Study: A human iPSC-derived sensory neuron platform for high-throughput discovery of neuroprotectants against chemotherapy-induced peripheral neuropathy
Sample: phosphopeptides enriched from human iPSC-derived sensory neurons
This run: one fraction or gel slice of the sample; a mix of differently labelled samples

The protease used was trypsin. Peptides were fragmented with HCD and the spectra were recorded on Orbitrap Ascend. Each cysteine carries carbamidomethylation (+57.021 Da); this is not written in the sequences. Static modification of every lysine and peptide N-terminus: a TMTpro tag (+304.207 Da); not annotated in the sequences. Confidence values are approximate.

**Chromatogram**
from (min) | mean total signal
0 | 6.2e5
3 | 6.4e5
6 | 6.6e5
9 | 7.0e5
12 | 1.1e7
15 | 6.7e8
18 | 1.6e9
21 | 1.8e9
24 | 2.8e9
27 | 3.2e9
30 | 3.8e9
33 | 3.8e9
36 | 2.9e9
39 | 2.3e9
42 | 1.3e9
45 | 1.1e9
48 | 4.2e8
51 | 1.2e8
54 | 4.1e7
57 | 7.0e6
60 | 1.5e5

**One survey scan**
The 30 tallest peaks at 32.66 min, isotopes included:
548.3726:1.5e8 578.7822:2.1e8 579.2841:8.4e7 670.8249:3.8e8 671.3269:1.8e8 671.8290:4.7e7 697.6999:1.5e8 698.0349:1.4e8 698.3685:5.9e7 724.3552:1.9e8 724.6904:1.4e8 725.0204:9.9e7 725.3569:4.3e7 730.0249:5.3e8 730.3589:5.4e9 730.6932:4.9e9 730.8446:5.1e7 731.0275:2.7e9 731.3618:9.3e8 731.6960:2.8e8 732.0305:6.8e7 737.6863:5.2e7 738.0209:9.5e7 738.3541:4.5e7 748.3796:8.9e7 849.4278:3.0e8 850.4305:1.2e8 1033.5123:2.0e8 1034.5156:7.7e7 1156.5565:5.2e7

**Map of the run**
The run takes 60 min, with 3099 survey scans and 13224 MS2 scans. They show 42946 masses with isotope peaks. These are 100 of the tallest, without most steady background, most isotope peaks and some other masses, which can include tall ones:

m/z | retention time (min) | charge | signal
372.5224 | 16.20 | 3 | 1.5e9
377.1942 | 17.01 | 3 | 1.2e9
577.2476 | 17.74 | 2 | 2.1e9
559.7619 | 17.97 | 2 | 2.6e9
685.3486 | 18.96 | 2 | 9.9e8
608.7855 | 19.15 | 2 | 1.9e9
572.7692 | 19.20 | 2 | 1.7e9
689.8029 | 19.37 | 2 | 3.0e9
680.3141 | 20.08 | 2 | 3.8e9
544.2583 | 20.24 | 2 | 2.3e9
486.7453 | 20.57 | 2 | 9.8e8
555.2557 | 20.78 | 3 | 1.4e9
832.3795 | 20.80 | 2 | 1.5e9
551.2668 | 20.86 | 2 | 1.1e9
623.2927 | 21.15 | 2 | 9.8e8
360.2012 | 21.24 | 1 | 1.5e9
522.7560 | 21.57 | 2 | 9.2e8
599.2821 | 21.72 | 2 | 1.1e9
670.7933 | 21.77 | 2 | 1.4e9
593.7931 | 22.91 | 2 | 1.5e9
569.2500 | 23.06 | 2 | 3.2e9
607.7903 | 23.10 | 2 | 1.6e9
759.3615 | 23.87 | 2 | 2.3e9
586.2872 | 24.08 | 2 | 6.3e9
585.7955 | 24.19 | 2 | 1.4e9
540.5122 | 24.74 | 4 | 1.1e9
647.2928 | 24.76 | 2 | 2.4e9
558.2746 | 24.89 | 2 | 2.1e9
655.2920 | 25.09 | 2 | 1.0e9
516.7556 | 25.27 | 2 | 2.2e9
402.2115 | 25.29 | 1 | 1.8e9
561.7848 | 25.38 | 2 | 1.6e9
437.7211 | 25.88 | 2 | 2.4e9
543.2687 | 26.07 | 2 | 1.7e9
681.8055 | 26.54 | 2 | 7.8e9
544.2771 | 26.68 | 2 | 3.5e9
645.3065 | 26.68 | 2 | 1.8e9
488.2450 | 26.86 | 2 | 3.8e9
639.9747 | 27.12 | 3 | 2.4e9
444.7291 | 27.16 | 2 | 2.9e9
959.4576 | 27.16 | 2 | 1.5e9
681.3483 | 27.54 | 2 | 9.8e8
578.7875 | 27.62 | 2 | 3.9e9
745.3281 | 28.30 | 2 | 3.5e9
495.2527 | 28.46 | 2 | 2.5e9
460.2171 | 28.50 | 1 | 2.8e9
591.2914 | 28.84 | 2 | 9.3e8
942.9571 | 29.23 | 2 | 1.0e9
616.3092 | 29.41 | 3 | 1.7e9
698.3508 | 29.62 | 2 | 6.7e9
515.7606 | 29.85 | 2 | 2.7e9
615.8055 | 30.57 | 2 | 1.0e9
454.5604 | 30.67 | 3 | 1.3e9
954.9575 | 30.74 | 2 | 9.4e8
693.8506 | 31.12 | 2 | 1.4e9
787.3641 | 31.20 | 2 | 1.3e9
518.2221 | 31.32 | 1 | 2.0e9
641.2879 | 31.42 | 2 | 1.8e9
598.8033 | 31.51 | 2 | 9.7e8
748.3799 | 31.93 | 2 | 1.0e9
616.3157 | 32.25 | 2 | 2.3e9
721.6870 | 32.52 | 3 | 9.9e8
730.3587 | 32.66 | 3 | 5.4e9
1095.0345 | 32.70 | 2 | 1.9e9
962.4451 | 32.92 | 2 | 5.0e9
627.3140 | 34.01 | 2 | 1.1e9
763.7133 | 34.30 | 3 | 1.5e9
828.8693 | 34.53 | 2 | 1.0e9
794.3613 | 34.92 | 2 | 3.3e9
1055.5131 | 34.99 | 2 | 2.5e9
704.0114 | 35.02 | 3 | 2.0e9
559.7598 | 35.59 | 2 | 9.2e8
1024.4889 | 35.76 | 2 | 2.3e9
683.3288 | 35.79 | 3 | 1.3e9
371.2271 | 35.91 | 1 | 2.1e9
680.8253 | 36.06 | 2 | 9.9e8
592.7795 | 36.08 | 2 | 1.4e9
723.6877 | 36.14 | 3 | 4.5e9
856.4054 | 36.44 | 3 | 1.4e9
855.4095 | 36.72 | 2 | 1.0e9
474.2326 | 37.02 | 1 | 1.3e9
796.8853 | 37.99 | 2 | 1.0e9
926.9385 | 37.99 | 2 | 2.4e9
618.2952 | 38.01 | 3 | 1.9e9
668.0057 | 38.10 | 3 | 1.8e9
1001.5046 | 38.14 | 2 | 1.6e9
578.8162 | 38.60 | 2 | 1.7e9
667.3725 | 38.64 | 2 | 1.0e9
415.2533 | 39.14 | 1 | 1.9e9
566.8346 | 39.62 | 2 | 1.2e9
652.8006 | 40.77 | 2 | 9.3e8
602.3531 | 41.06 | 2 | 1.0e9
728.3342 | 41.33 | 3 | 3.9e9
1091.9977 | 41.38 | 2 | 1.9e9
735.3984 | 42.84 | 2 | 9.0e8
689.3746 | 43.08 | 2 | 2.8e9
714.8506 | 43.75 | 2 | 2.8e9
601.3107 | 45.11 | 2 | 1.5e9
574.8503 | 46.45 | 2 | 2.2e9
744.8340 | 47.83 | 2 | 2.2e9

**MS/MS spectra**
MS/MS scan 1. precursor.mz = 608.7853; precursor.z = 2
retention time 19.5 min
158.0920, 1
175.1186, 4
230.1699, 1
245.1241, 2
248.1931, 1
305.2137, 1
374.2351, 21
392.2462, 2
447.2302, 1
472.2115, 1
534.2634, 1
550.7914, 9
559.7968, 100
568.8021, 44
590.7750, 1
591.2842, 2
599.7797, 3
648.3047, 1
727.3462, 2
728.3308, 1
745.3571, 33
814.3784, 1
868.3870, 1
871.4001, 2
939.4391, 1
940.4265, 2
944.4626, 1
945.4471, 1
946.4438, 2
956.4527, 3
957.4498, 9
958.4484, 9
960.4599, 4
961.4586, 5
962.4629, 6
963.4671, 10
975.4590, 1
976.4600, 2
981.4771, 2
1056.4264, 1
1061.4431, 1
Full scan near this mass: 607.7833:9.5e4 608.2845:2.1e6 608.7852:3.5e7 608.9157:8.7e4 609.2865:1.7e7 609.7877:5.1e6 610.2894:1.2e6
Marked peaks:
y1 +R 175.1186
y5 447.2302
y6 +S 534.2634
y7 +G 591.2842
y8 +G 648.3047
y9 +P 745.3571
b1 +S[+79.9663] 472.2115
y1-NH3 158.0920
y2-NH3 245.1241
y9-H2O 727.3462
y9-NH3 728.3308
prec-H3PO4^2+ 559.7968
prec-H2O^2+ 599.7797
intact tag 305.2137
Interpretation: S[+79.9663]PGGSGGASR, 99%

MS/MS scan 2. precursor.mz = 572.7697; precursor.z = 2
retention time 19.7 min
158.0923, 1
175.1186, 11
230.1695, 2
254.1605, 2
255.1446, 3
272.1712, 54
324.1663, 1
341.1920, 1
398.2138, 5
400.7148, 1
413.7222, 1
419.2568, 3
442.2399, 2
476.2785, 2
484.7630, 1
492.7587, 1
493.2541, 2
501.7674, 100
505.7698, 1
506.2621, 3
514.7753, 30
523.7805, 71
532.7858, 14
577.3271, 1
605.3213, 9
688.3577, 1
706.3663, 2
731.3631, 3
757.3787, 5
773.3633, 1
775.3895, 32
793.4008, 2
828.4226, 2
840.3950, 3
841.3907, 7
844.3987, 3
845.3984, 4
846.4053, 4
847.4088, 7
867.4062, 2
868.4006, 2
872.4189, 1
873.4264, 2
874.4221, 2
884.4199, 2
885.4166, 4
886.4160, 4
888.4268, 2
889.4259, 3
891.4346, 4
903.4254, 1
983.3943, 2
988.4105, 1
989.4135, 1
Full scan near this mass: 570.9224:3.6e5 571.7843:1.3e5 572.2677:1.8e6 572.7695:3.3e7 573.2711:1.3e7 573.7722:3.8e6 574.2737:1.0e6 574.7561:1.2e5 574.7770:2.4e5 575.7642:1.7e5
Marked peaks:
y1 +R 175.1186
y2 +P 272.1712
b1 +N 419.2568
b2 +G 476.2785
b3 +E 605.3213
b4 +T 706.3663
y1-NH3 158.0923
y2-H2O 254.1605
y2-NH3 255.1446
y3-H3PO4 341.1920
y4-H3PO4 442.2399
b4-H2O 688.3577
b5-H3PO4 775.3895
a3 577.3271
prec-H3PO4^2+ 523.7805
Interpretation: NGETS[+79.9663]PR, 99%

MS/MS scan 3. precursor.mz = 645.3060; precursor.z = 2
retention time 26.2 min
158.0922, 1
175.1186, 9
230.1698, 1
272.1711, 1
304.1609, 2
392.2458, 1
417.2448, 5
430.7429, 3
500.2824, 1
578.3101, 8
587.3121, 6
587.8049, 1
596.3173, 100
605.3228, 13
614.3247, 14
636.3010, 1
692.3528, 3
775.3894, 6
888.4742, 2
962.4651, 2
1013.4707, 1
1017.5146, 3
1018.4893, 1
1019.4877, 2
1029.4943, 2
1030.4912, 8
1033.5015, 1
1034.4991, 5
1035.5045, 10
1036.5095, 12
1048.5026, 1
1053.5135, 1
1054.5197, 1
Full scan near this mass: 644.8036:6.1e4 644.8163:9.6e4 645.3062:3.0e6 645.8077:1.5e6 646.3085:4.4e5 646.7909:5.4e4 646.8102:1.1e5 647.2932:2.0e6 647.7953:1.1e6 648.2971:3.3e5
Marked peaks:
y1 +R 175.1186
y2 +E 304.1609
y3 +L 417.2448
b1 +S 392.2458
b3 +AD 578.3101
b4 +N 692.3528
y1-NH3 158.0922
y4-H3PO4 500.2824
y5-H3PO4 614.3247
b5-H3PO4 775.3894
b6-H3PO4 888.4742
b7-H3PO4 1017.5146
prec-H3PO4^2+ 596.3173
prec-H2O^2+ 636.3010
Interpretation: SADNT[+79.9663]LER, 99%

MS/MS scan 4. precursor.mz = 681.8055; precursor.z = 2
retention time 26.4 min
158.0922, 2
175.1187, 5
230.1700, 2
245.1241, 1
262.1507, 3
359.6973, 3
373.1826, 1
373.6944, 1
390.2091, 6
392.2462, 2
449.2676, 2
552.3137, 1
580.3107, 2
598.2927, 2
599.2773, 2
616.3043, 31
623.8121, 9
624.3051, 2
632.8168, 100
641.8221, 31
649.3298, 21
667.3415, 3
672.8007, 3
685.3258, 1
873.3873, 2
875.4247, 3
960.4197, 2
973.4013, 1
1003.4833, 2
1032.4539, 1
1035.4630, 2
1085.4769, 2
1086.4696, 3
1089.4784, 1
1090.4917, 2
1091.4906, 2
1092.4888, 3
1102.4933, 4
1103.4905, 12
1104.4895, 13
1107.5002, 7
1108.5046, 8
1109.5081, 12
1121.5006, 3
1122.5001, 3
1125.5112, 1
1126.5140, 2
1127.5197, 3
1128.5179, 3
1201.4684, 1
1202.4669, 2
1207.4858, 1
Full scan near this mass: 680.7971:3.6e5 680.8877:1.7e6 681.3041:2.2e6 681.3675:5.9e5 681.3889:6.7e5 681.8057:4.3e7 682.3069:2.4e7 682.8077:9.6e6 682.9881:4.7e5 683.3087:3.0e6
Marked peaks:
y1 +R 175.1187
y2 +S 262.1507
y3 +Q 390.2091
y5 +PE 616.3043
b1 +S 392.2462
b2 +G 449.2676
b3 +M 580.3107
b6 +S[+79.9663]PE 973.4013
y1-NH3 158.0922
y2-NH3 245.1241
y3-NH3 373.1826
y5-H2O 598.2927
y5-NH3 599.2773
y6-H3PO4 685.3258
y8-H3PO4 873.3873
b4-H3PO4 649.3298
b6-H3PO4 875.4247
b7-H3PO4 1003.4833
a3 552.3137
prec-H3PO4^2+ 632.8168
prec-H2O^2+ 672.8007
Interpretation: SGMS[+79.9663]PEQSR, 99%

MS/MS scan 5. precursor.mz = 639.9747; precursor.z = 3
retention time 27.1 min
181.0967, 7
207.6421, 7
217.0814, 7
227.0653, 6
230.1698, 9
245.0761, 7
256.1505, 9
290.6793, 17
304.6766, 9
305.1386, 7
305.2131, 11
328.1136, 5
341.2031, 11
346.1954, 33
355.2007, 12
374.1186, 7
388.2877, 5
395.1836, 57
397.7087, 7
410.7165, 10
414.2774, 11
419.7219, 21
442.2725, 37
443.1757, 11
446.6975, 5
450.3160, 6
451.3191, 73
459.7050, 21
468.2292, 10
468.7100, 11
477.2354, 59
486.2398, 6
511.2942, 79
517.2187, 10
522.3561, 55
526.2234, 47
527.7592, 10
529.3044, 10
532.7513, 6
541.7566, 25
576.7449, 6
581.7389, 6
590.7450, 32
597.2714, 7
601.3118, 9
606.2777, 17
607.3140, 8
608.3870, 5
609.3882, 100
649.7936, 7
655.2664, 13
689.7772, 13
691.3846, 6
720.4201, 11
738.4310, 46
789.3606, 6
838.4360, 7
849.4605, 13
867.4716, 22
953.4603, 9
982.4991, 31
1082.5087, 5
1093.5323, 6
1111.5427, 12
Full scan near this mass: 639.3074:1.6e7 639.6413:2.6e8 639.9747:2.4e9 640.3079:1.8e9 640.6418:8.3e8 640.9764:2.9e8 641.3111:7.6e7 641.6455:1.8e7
Marked peaks:
y1 +K 451.3191
y2 +A 522.3561
y3 +S 609.3882
y4 +E 738.4310
y5 +E 867.4716
y6 +D 982.4991
y7 +E 1111.5427
b1 +H 442.2725
b2^2+ +S[+79.9663] 305.1386
b5^2+ +PTE 468.7100
b6^2+ +D 526.2234
b7^2+ +E 590.7450
b8^2+ +E 655.2664
y4-H2O 720.4201
y5-H2O 849.4605
y7-H2O 1093.5323
b2-H3PO4 511.2942
b2-H3PO4^2+ 256.1505
b3-H3PO4^2+ 304.6766
b4-H2O 789.3606
b4-H3PO4^2+ 355.2007
b4-H2O^2+ 395.1836
b5-H3PO4 838.4360
b5-H3PO4^2+ 419.7219
b5-H2O^2+ 459.7050
b6-H3PO4 953.4603
b6-H3PO4^2+ 477.2354
b6-H2O^2+ 517.2187
b7-H3PO4 1082.5087
b7-H3PO4^2+ 541.7566
b7-H2O^2+ 581.7389
b8-H3PO4^2+ 606.2777
b9-H3PO4^2+ 649.7936
b9-H2O^2+ 689.7772
a1 414.2774
prec-H3PO4^3+ 607.3140
int ES 217.0814
int ED-H2O 227.0653
int ED 245.0761
int EDE 374.1186
int PTED 443.1757
intact tag 305.2131
Interpretation: HS[+79.9663]PTEDEESAK, 98%

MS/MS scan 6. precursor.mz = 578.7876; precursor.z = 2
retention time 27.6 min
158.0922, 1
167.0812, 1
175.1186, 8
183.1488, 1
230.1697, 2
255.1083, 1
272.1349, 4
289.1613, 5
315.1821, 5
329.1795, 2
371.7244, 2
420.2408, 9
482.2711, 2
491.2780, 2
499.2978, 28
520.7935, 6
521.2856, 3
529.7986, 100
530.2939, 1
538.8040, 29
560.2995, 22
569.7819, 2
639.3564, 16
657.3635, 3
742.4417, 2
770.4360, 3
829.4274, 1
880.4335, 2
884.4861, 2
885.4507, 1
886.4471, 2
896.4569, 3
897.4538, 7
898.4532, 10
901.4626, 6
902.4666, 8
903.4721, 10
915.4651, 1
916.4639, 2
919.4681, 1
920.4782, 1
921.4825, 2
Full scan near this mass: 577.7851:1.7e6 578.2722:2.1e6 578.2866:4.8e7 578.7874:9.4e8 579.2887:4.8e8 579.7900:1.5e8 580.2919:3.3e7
Marked peaks:
y1 +R 175.1186
y2 +N 289.1613
y4 +PI 499.2978
b1 +D 420.2408
b2 +A 491.2780
y1-NH3 158.0922
y2-NH3 272.1349
y4-NH3 482.2711
y6-H3PO4 639.3564
b3-H3PO4 560.2995
b5-H3PO4 770.4360
b6-H3PO4 884.4861
prec-H3PO4^2+ 529.7986
prec-H2O^2+ 569.7819
Interpretation: DAS[+79.9663]PINR, 99%

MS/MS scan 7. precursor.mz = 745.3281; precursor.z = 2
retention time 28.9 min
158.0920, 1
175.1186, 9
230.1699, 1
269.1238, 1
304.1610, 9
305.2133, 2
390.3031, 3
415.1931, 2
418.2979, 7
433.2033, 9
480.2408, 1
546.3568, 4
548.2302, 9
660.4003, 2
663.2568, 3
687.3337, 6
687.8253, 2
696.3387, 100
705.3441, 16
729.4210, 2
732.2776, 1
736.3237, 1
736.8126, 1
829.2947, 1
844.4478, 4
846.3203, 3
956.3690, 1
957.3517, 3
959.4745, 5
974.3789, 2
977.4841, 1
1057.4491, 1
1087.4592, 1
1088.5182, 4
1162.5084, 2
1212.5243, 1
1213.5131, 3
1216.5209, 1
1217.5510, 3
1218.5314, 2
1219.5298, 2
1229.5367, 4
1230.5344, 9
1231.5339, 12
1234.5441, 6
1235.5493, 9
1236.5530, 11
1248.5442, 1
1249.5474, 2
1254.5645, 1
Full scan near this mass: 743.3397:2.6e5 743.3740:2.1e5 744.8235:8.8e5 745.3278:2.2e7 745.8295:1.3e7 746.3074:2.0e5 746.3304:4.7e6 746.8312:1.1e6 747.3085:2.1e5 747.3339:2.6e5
Marked peaks:
y1 +R 175.1186
y2 +E 304.1610
y3 +E 433.2033
y4 +D 548.2302
y5 +D 663.2568
b1 +I 418.2979
b2 +Q 546.3568
b3 +N 660.4003
b6 +S[+79.9663]DD 1057.4491
y1-NH3 158.0920
y3-H2O 415.1931
y6-H3PO4 732.2776
y7-H3PO4 846.3203
y8-H3PO4 974.3789
b4-H3PO4 729.4210
b5-H3PO4 844.4478
b6-H3PO4 959.4745
b7-H3PO4 1088.5182
b8-H3PO4 1217.5510
a1 390.3031
prec-H3PO4^2+ 696.3387
prec-H2O^2+ 736.3237
prec-NH3^2+ 736.8126
intact tag 305.2133
Interpretation: IQNS[+79.9663]DDEER, 99%

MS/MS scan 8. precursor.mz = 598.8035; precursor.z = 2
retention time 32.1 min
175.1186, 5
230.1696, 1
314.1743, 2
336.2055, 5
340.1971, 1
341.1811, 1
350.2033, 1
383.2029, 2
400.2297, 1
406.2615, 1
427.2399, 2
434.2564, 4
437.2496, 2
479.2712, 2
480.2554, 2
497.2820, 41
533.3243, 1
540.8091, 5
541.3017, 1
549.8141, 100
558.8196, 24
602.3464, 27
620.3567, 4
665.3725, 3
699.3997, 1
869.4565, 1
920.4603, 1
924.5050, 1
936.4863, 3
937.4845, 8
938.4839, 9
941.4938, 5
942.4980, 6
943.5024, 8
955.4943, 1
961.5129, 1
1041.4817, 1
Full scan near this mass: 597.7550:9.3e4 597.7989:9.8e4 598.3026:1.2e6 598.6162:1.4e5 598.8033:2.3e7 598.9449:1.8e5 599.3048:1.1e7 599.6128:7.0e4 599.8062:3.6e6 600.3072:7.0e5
Marked peaks:
y1 +R 175.1186
y4 +PGA 400.2297
y5 +P 497.2820
b1 +E 434.2564
b2 +V 533.3243
y4-NH3 383.2029
y5-NH3 480.2554
y7-H3PO4 665.3725
b3-H3PO4 602.3464
b4-H3PO4 699.3997
b7-H3PO4 924.5050
a1 406.2615
prec-H3PO4^2+ 549.8141
Interpretation: EVS[+79.9663]PPGAR, 99%

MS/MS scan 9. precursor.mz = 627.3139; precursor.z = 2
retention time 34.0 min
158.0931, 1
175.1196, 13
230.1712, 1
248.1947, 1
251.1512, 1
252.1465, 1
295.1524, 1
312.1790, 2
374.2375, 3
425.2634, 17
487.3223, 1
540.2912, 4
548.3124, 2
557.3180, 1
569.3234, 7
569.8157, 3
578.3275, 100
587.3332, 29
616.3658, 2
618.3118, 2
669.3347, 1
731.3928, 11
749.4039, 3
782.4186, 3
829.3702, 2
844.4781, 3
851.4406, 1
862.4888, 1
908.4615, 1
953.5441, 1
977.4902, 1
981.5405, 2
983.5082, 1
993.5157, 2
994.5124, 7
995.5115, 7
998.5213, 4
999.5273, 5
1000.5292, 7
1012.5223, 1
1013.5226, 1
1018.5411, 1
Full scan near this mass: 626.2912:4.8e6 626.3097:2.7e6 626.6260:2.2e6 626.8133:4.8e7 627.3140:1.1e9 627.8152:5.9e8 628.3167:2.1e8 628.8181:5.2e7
Marked peaks:
y1 +R 175.1196
y2 +H 312.1790
y3 +L 425.2634
y4 +D 540.2912
y5 +E 669.3347
y6 +I 782.4186
b4 829.3702
y1-NH3 158.0931
y2-NH3 295.1524
b2-H3PO4 487.3223
b3-H3PO4 616.3658
b4-H3PO4 731.3928
b5-H3PO4 844.4781
b6-H3PO4 981.5405
prec-H3PO4^2+ 578.3275
prec-H2O^2+ 618.3118
int LH 251.1512
Interpretation: S[+79.9663]IEDLHR, 85%; else S[+79.9663]LEDIHR, 10%
I/L variants: identical fragment masses.

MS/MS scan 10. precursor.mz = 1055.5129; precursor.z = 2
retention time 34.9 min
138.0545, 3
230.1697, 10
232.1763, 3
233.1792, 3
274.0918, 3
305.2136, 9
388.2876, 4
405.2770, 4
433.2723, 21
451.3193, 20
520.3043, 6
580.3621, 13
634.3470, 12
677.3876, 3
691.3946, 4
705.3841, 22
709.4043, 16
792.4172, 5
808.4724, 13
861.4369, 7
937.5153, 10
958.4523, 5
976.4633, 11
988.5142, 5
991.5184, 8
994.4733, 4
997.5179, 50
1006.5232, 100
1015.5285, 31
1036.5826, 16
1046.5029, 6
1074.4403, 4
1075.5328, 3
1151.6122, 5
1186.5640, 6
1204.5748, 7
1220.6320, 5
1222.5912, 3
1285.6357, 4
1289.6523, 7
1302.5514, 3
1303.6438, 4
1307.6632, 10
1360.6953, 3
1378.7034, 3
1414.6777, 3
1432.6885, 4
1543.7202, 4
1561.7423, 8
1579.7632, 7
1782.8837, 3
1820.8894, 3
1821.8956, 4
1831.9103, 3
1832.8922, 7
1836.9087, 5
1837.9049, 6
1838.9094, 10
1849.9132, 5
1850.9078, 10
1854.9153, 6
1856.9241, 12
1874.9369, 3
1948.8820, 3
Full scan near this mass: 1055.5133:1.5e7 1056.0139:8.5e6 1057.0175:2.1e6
Marked peaks:
y1 +K 451.3193
y2 +E 580.3621
y3 +E 709.4043
y4 +V 808.4724
y5 +E 937.5153
y6 +V 1036.5826
y7 +D 1151.6122
b1 +Q 433.2723
b2 +S 520.3043
b3 +N 634.3470
b4 +A 705.3841
b5 +S 792.4172
b7 +S[+79.9663]D 1074.4403
b9 +VE 1302.5514
y3-H2O 691.3946
y8-H3PO4 1220.6320
y9-H3PO4 1307.6632
y10-H3PO4 1378.7034
y12-H3PO4 1579.7632
b6-H3PO4 861.4369
b7-H3PO4 976.4633
b8-H3PO4 1075.5328
b9-H3PO4 1204.5748
b10-H3PO4 1303.6438
b11-H3PO4 1432.6885
a1 405.2770
a4 677.3876
prec-H3PO4^2+ 1006.5232
prec-H2O^2+ 1046.5029
intact tag 305.2136
Interpretation: QSNASS[+79.9663]DVEVEEK, 98%

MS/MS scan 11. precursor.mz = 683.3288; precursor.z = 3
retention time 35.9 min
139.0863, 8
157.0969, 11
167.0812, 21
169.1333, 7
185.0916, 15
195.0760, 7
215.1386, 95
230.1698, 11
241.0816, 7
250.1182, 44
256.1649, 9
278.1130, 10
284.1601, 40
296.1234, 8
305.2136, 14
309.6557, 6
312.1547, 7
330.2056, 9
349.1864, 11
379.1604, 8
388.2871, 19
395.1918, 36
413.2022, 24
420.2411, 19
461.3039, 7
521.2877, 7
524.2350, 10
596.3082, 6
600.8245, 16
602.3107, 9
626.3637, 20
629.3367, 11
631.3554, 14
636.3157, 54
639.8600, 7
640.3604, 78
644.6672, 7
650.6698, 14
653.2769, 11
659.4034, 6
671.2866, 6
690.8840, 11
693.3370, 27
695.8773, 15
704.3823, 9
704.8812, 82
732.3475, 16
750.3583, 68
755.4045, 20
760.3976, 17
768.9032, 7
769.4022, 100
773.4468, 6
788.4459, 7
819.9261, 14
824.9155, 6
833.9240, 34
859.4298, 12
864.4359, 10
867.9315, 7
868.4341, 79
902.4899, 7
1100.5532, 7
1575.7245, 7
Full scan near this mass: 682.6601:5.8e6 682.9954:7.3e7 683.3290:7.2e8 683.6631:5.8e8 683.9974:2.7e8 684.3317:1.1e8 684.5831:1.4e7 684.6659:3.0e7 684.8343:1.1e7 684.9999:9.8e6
Marked peaks:
y2 +PV 215.1386
b1 +D 420.2411
b2 +T 521.2877
b3 +D 636.3157
b4 +G 693.3370
b5 +G 750.3583
b7^2+ +PK 640.3604
b8^2+ +E 704.8812
b9^2+ +E 769.4022
b10^2+ +E 833.9240
y3-H3PO4 284.1601
y4-H3PO4 413.2022
y6-H3PO4 671.2866
y8-H3PO4^2+ 600.8245
y9-H3PO4^2+ 629.3367
b5-H2O 732.3475
b7-H2O^2+ 631.3554
b8-H2O^2+ 695.8773
b9-H2O^2+ 760.3976
b10-H2O^2+ 824.9155
b11-H3PO4^2+ 868.4341
prec-H3PO4^3+ 650.6698
int PKE 659.4034
int PKEE 788.4459
intact tag 305.2136
Interpretation: DTDGGPKEEES[+79.9663]PV, 99%

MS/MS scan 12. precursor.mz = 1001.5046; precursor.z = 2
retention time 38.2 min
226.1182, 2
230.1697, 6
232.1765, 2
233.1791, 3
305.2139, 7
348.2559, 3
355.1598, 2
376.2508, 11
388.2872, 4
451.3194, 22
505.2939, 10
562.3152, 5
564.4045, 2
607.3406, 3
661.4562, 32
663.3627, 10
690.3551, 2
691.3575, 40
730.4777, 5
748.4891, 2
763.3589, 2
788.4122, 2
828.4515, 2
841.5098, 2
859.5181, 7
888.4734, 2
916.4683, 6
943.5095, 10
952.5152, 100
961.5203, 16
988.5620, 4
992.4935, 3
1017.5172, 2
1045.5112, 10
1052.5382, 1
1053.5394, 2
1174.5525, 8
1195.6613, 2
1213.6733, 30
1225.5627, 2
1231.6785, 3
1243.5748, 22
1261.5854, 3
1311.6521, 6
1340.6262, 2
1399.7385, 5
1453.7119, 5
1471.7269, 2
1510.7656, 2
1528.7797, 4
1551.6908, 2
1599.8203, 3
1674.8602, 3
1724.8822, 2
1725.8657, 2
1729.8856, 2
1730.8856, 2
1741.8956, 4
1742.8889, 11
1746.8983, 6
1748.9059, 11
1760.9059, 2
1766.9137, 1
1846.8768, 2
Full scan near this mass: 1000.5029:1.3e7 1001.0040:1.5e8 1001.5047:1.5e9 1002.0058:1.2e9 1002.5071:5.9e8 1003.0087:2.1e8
Marked peaks:
y1 +K 451.3194
y2 +L 564.4045
y3 +P 661.4562
y4 +S[+79.9663] 828.4515
y8 1311.6521
b1 +A 376.2508
b2 +E 505.2939
b3 +G 562.3152
b4 +E 691.3575
b5 +P 788.4122
b6 +Q 916.4683
b7 +E 1045.5112
b8 +E 1174.5525
b11 +S[+79.9663]PL 1551.6908
y4-H3PO4 730.4777
y5-H3PO4 859.5181
y6-H3PO4 988.5620
y8-H3PO4 1213.6733
y8-H3PO4^2+ 607.3406
y10-H3PO4 1399.7385
y11-H3PO4 1528.7797
b9-H3PO4 1243.5748
b10-H3PO4 1340.6262
b11-H3PO4 1453.7119
a1 348.2559
a4 663.3627
a6 888.4734
a7 1017.5172
prec-H3PO4^2+ 952.5152
prec-H2O^2+ 992.4935
int PQ 226.1182
int EPQ 355.1598
intact tag 305.2139
Interpretation: AEGEPQEES[+79.9663]PLK, 99%

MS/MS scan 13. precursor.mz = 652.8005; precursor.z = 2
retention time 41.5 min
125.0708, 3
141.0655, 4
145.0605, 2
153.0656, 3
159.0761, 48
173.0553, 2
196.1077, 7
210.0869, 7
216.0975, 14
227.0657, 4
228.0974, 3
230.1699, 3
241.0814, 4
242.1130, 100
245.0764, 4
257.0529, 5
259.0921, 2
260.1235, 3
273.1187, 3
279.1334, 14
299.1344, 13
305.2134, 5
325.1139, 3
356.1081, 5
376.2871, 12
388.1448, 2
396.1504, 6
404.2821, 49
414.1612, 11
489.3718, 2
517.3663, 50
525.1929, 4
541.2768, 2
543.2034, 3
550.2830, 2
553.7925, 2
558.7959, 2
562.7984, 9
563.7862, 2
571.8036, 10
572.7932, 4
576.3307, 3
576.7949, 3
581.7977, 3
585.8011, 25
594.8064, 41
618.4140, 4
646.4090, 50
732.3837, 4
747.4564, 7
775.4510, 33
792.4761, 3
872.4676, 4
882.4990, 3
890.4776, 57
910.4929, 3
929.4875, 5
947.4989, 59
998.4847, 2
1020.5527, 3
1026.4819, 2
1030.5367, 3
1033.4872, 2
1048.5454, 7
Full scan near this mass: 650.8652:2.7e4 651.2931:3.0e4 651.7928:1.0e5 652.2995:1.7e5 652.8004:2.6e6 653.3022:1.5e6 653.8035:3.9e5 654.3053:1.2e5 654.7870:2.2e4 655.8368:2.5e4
Marked peaks:
y2 +S[+79.9663]A 257.0529
b1 +V 404.2821
b2 +I 517.3663
b3 +E 646.4090
b4 +E 775.4510
b5 +D 890.4776
b6 +G 947.4989
b7 +T 1048.5454
y2-H3PO4 159.0761
y3-H3PO4 260.1235
b5-H2O 872.4676
b6-H2O 929.4875
b7-H2O 1030.5367
a1 376.2871
a2 489.3718
a3 618.4140
a4 747.4564
a7 1020.5527
int DG-CO 145.0605
int DG 173.0553
int ED-H2O 227.0657
int EE-H2O 241.0814
int ED 245.0764
int EE 259.0921
intact tag 305.2134
Interpretation: VIEEDGTS[+79.9663]A, 99%

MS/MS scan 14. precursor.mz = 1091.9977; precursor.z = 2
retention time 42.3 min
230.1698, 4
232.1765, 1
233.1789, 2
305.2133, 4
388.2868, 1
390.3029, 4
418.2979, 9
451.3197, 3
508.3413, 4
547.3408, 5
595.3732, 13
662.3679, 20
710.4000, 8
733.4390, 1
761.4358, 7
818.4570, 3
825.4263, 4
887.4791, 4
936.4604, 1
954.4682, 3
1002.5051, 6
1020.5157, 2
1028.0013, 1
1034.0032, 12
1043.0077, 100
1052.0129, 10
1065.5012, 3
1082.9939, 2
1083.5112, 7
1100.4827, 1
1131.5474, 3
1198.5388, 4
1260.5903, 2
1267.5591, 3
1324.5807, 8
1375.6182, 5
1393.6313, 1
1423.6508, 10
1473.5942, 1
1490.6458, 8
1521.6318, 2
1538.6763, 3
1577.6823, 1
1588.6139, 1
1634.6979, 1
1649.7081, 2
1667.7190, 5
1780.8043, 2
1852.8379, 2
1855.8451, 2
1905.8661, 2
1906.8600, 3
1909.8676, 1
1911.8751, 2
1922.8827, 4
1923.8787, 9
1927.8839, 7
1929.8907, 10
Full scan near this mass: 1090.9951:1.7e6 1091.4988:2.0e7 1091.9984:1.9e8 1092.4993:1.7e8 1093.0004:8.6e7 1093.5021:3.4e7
Marked peaks:
y1 +K 451.3197
y2 +G 508.3413
y3 +S 595.3732
y4 +D 710.4000
y5 +D 825.4263
y6 +E 954.4682
y7 +E 1083.5112
y8 +D 1198.5388
y11 +VGS[+79.9663] 1521.6318
b1 +I 418.2979
b2 +E 547.3408
b3 +D 662.3679
b4 +V 761.4358
b5 +G 818.4570
b7 +S[+79.9663]D 1100.4827
b10 +EED 1473.5942
b11 +D 1588.6139
y6-H2O 936.4604
y7-H2O 1065.5012
y9-H3PO4 1267.5591
y10-H3PO4 1324.5807
y11-H3PO4 1423.6508
y12-H3PO4 1538.6763
y13-H3PO4 1667.7190
b6-H3PO4 887.4791
b7-H3PO4 1002.5051
b8-H3PO4 1131.5474
b9-H3PO4 1260.5903
b10-H3PO4 1375.6182
b11-H3PO4 1490.6458
b12-H3PO4 1577.6823
b13-H3PO4 1634.6979
a1 390.3029
a4 733.4390
prec-H3PO4^2+ 1043.0077
prec-H2O^2+ 1082.9939
intact tag 305.2133
Interpretation: IEDVGS[+79.9663]DEEDDSGK, 99%

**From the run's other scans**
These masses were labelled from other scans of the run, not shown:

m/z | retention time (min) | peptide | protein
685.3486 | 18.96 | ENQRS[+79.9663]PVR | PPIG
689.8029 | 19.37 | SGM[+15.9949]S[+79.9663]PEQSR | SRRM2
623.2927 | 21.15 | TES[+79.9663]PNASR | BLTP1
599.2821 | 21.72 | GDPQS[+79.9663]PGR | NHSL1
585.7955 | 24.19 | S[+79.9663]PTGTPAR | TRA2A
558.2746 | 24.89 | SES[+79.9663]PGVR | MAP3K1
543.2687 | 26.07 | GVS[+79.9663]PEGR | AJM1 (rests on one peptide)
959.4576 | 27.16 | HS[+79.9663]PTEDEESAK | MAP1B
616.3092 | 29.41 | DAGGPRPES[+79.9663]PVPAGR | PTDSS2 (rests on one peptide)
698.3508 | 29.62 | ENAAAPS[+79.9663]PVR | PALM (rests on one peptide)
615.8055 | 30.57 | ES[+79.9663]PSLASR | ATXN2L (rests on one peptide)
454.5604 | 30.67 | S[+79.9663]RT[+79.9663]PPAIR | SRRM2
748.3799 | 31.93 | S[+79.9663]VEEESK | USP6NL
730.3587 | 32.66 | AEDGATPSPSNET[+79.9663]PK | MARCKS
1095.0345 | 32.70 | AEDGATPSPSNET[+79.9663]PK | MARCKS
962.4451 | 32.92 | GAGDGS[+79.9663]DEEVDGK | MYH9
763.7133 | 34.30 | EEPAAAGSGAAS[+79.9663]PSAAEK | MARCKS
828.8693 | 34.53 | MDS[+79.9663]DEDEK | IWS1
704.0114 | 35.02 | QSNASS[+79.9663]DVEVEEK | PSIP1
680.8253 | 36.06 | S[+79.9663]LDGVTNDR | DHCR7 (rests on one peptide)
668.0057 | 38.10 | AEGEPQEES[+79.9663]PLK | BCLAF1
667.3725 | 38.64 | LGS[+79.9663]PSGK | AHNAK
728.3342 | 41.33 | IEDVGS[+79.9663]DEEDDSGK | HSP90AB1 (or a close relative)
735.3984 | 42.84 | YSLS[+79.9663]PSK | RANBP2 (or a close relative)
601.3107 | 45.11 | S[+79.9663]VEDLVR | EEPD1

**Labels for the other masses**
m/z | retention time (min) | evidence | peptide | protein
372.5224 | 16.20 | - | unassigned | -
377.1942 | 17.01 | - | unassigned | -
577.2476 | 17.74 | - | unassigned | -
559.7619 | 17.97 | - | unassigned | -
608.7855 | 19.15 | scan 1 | S[+79.9663]PGGSGGASR | ERMP1
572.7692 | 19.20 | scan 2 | NGETS[+79.9663]PR | ADD3
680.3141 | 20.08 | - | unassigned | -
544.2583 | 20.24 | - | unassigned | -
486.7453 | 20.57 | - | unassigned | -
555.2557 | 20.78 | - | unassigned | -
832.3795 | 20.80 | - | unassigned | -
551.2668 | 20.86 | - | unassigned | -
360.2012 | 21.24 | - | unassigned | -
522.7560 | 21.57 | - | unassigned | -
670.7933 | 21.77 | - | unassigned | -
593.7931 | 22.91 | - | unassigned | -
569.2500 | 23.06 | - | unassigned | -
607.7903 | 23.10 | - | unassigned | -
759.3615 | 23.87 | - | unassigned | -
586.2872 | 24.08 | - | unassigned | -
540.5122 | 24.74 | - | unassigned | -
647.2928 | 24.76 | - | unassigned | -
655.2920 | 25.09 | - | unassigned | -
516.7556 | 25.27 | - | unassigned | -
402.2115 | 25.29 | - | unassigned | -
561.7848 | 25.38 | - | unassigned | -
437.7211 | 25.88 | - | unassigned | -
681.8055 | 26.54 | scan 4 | SGMS[+79.9663]PEQSR | SRRM2
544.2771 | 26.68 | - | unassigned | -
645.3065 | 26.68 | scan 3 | SADNT[+79.9663]LER | MAGI1
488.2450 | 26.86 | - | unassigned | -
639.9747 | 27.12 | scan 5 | HS[+79.9663]PTEDEESAK | MAP1B
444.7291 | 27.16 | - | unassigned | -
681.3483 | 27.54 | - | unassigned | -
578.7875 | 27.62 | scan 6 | DAS[+79.9663]PINR | PRP4K
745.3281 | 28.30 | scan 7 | IQNS[+79.9663]DDEER | LEO1
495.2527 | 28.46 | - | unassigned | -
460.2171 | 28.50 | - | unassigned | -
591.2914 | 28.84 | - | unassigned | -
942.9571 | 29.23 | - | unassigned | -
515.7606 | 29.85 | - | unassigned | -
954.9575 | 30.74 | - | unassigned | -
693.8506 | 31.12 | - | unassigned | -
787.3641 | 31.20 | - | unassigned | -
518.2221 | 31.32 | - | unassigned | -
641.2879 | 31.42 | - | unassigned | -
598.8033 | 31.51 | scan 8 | EVS[+79.9663]PPGAR | BOD1L1
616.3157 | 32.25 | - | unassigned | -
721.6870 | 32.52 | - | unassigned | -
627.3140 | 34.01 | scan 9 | S[+79.9663]IEDLHR | FMNL2 (or a close relative)
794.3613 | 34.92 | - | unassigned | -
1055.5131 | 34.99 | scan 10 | QSNASS[+79.9663]DVEVEEK | PSIP1
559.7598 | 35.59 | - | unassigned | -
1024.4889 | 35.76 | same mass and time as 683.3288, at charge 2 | DTDGGPKEEES[+79.9663]PV | SLC16A1
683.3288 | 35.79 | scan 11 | DTDGGPKEEES[+79.9663]PV | SLC16A1
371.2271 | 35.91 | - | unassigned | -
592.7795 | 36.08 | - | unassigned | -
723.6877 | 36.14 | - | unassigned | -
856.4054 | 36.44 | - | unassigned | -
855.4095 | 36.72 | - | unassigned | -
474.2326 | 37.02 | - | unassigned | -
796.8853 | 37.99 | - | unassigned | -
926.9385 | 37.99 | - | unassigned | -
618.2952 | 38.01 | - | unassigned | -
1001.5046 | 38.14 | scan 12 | AEGEPQEES[+79.9663]PLK | BCLAF1
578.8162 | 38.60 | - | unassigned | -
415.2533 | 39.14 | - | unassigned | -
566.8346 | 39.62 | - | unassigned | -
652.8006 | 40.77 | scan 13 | VIEEDGTS[+79.9663]A | FZD3
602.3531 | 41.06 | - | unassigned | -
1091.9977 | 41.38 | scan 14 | IEDVGS[+79.9663]DEEDDSGK | HSP90AB1 (or a close relative)
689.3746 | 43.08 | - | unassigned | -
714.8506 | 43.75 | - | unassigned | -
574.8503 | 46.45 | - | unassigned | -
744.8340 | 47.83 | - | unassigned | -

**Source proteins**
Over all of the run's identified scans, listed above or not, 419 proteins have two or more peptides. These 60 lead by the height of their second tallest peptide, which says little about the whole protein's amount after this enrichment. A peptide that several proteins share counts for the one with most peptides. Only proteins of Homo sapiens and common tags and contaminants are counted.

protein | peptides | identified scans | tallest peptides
Serine/arginine repetitive matrix protein 2 (SRRM2, Q9UQ35) | 57 | 136 | 7.8e9 2.0e9 1.3e9
Myristoylated alanine-rich C-kinase substrate (MARCKS, P29966) | 7 | 67 | 5.4e9 1.5e9 3.9e7
Splicing regulator ARVCF (ARVCF, O00192) | 5 | 9 | 8.3e8 5.6e8 1.7e7
Microtubule-associated protein 1B (MAP1B, P46821) | 16 | 54 | 2.4e9 4.9e8 1.0e8
Heterogeneous nuclear ribonucleoprotein U-like protein 2 (HNRNPUL2, Q1KMD3) | 4 | 18 | 6.1e8 4.1e8 3.6e7
Spectrin beta chain, non-erythrocytic 1 (SPTBN1, Q01082) | 5 | 35 | 4.5e8 3.9e8 5.0e7
Isoform 2 of Mitochondrial fission factor (MFF, Q9GZY8-2) | 3 | 12 | 4.4e8 3.8e8 1.3e7
Microtubule-associated protein 1A (MAP1A, P78559) | 9 | 27 | 8.6e8 3.7e8 1.0e8
Protein PML (PML, P29590) | 4 | 5 | 3.0e8 3.0e8 7.1e6
Transformer-2 protein homolog alpha (TRA2A, Q13595) | 4 | 9 | 1.4e9 2.9e8 6.1e6
Hepatoma-derived growth factor (HDGF, P51858) | 3 | 14 | 1.2e9 2.8e8 8.1e7
Protein NDRG2 (NDRG2, Q9UN36) | 3 | 9 | 5.9e8 2.6e8 0
17S U2 SnRNP complex component HTATSF1 (HTATSF1, O43719) | 6 | 15 | 4.3e8 2.5e8 4.8e7
Protein scribble homolog (SCRIB, Q14160) | 7 | 25 | 6.3e8 2.4e8 8.0e7
Endonuclease/exonuclease/phosphatase family domain-containing protein 1 (EEPD1, Q7L9B9) | 2 | 10 | 1.5e9 2.3e8
Putative RNA-binding protein 15B (RBM15B, Q8NDT2) | 7 | 19 | 5.8e8 2.2e8 1.1e8
BUD13 homolog (BUD13, Q9BRD0) | 8 | 14 | 2.8e8 2.0e8 2.5e7
Serine/threonine-protein kinase PAK 4 (PAK4, O96013) | 3 | 13 | 6.9e8 2.0e8 0
SWI/SNF complex subunit SMARCC2 (SMARCC2, Q8TAQ2) | 5 | 8 | 5.1e8 2.0e8 2.7e7
Heat shock protein HSP 90-beta (HSP90AB1, P08238) (or a close relative) | 6 | 62 | 3.9e9 1.8e8 1.3e7
Membrane-associated guanylate kinase, WW and PDZ domain-containing protein 1 (MAGI1, Q96QZ7) | 6 | 7 | 1.8e9 1.8e8 5.5e7
RNA-binding protein 15 (RBM15, Q96T37) | 6 | 17 | 2.6e9 1.7e8 3.4e7
Striated muscle preferentially expressed protein kinase (SPEG, Q15772) | 12 | 14 | 1.7e8 1.7e8 5.6e6
Serine/threonine-protein kinase PRP4 homolog (PRP4K, Q13523) | 6 | 18 | 3.9e9 1.6e8 1.1e7
RNA polymerase-associated protein LEO1 (LEO1, Q8WVC0) | 3 | 10 | 3.5e9 1.5e8 4.3e6
Adenomatous polyposis coli protein (APC, P25054) | 8 | 16 | 2.2e8 1.4e8 6.0e7
Monocarboxylate transporter 1 (SLC16A1, P53985) | 2 | 9 | 1.3e9 1.4e8
Coiled-coil domain-containing protein 9B (CCDC9B, Q6ZUT6) | 3 | 9 | 1.9e8 1.3e8 4.5e6
Dedicator of cytokinesis protein 7 (DOCK7, Q96N67) | 4 | 13 | 1.4e8 1.0e8 1.1e7
Isoform 5 of Sorbin and SH3 domain-containing protein 2 (SORBS2, O94875-5) (or a close relative) | 2 | 5 | 1.3e8 1.0e8
Serine/arginine repetitive matrix protein 1 (SRRM1, Q8IYB3) | 25 | 48 | 1.0e8 9.7e7 5.2e7
Kinectin (KTN1, Q86UP2) | 3 | 8 | 3.8e8 9.7e7 8.0e7
RNA-binding motif protein, X chromosome (RBMX, P38159) | 10 | 18 | 1.2e8 9.2e7 4.1e7
E3 ubiquitin-protein ligase HUWE1 (HUWE1, Q7Z6Z7) | 4 | 9 | 3.8e8 9.2e7 1.8e6
Catenin delta-1 (CTNND1, O60716) | 7 | 25 | 4.9e8 8.9e7 2.5e7
Biorientation of chromosomes in cell division protein 1-like 1 (BOD1L1, Q8NFC6) | 3 | 10 | 9.7e8 7.9e7 0
Pre-mRNA 3'-end-processing factor FIP1 (FIP1L1, Q6UN15) | 2 | 5 | 4.9e8 7.9e7
Heterogeneous nuclear ribonucleoprotein M (HNRNPM, P52272) | 3 | 3 | 1.3e8 7.6e7 4.7e6
Glial fibrillary acidic protein (GFAP, P14136) | 10 | 26 | 5.2e8 7.5e7 3.9e7
Band 4.1-like protein 1 (EPB41L1, Q9H4G0) | 4 | 9 | 2.5e8 7.3e7 4.8e6
La-related protein 7 (LARP7, Q4G0J3) | 3 | 6 | 1.9e8 7.2e7 0
Eukaryotic translation initiation factor 4 gamma 1 (EIF4G1, Q04637) | 3 | 8 | 8.4e8 6.9e7 1.4e6
Serine/threonine-protein kinase TAO1 (TAOK1, Q7L7X3) | 2 | 6 | 1.6e8 6.7e7
Zinc finger protein 318 (ZNF318, Q5VUA4) | 6 | 19 | 1.4e8 6.1e7 1.8e7
Zinc finger CCCH domain-containing protein 18 (ZC3H18, Q86VM9) | 5 | 9 | 1.0e8 6.0e7 4.9e6
Disks large homolog 5 (DLG5, Q8TDM6) | 4 | 4 | 1.4e8 5.8e7 7.8e6
Cytokine-like nuclear factor N-PAC (GLYR1, Q49A26) | 3 | 3 | 1.5e8 5.6e7 0
Heat shock protein HSP 90-alpha (HSP90AA1, P07900) | 2 | 8 | 3.5e8 5.4e7
E3 SUMO-protein ligase RanBP2 (RANBP2, P49792) | 4 | 19 | 9.0e8 5.3e7 1.3e7
SRC kinase signaling inhibitor 1 (SRCIN1, Q9C0H9) | 8 | 14 | 6.9e7 5.3e7 2.5e7
Bridge-like lipid transfer protein family member 1 (BLTP1, Q2LD37) | 7 | 11 | 9.8e8 5.2e7 0
Scaffold attachment factor B1 (SAFB, Q15424) | 7 | 16 | 1.2e8 5.0e7 4.6e7
Insulin receptor substrate 2 (IRS2, Q9Y4H2) | 6 | 12 | 7.8e7 4.9e7 3.8e7
Nuclear receptor corepressor 2 (NCOR2, Q9Y618) | 2 | 6 | 5.3e8 4.9e7
Nestin (NES, P48681) | 12 | 19 | 9.0e7 4.6e7 3.0e7
Partitioning defective 3 homolog (PARD3, Q8TEW0) | 4 | 10 | 6.5e7 4.4e7 3.8e7
Coiled-coil domain-containing protein 86 (CCDC86, Q9H6F5) | 2 | 7 | 1.1e8 4.4e7
Protein Aster-A (GRAMD1A, Q96CP6) | 3 | 5 | 4.6e8 4.4e7 0
Transcriptional regulator ATRX (ATRX, P46100) | 7 | 11 | 1.2e8 4.3e7 4.1e6
TRAF2 and NCK-interacting protein kinase (TNIK, Q9UKE5) | 4 | 7 | 8.1e7 4.2e7 5.5e6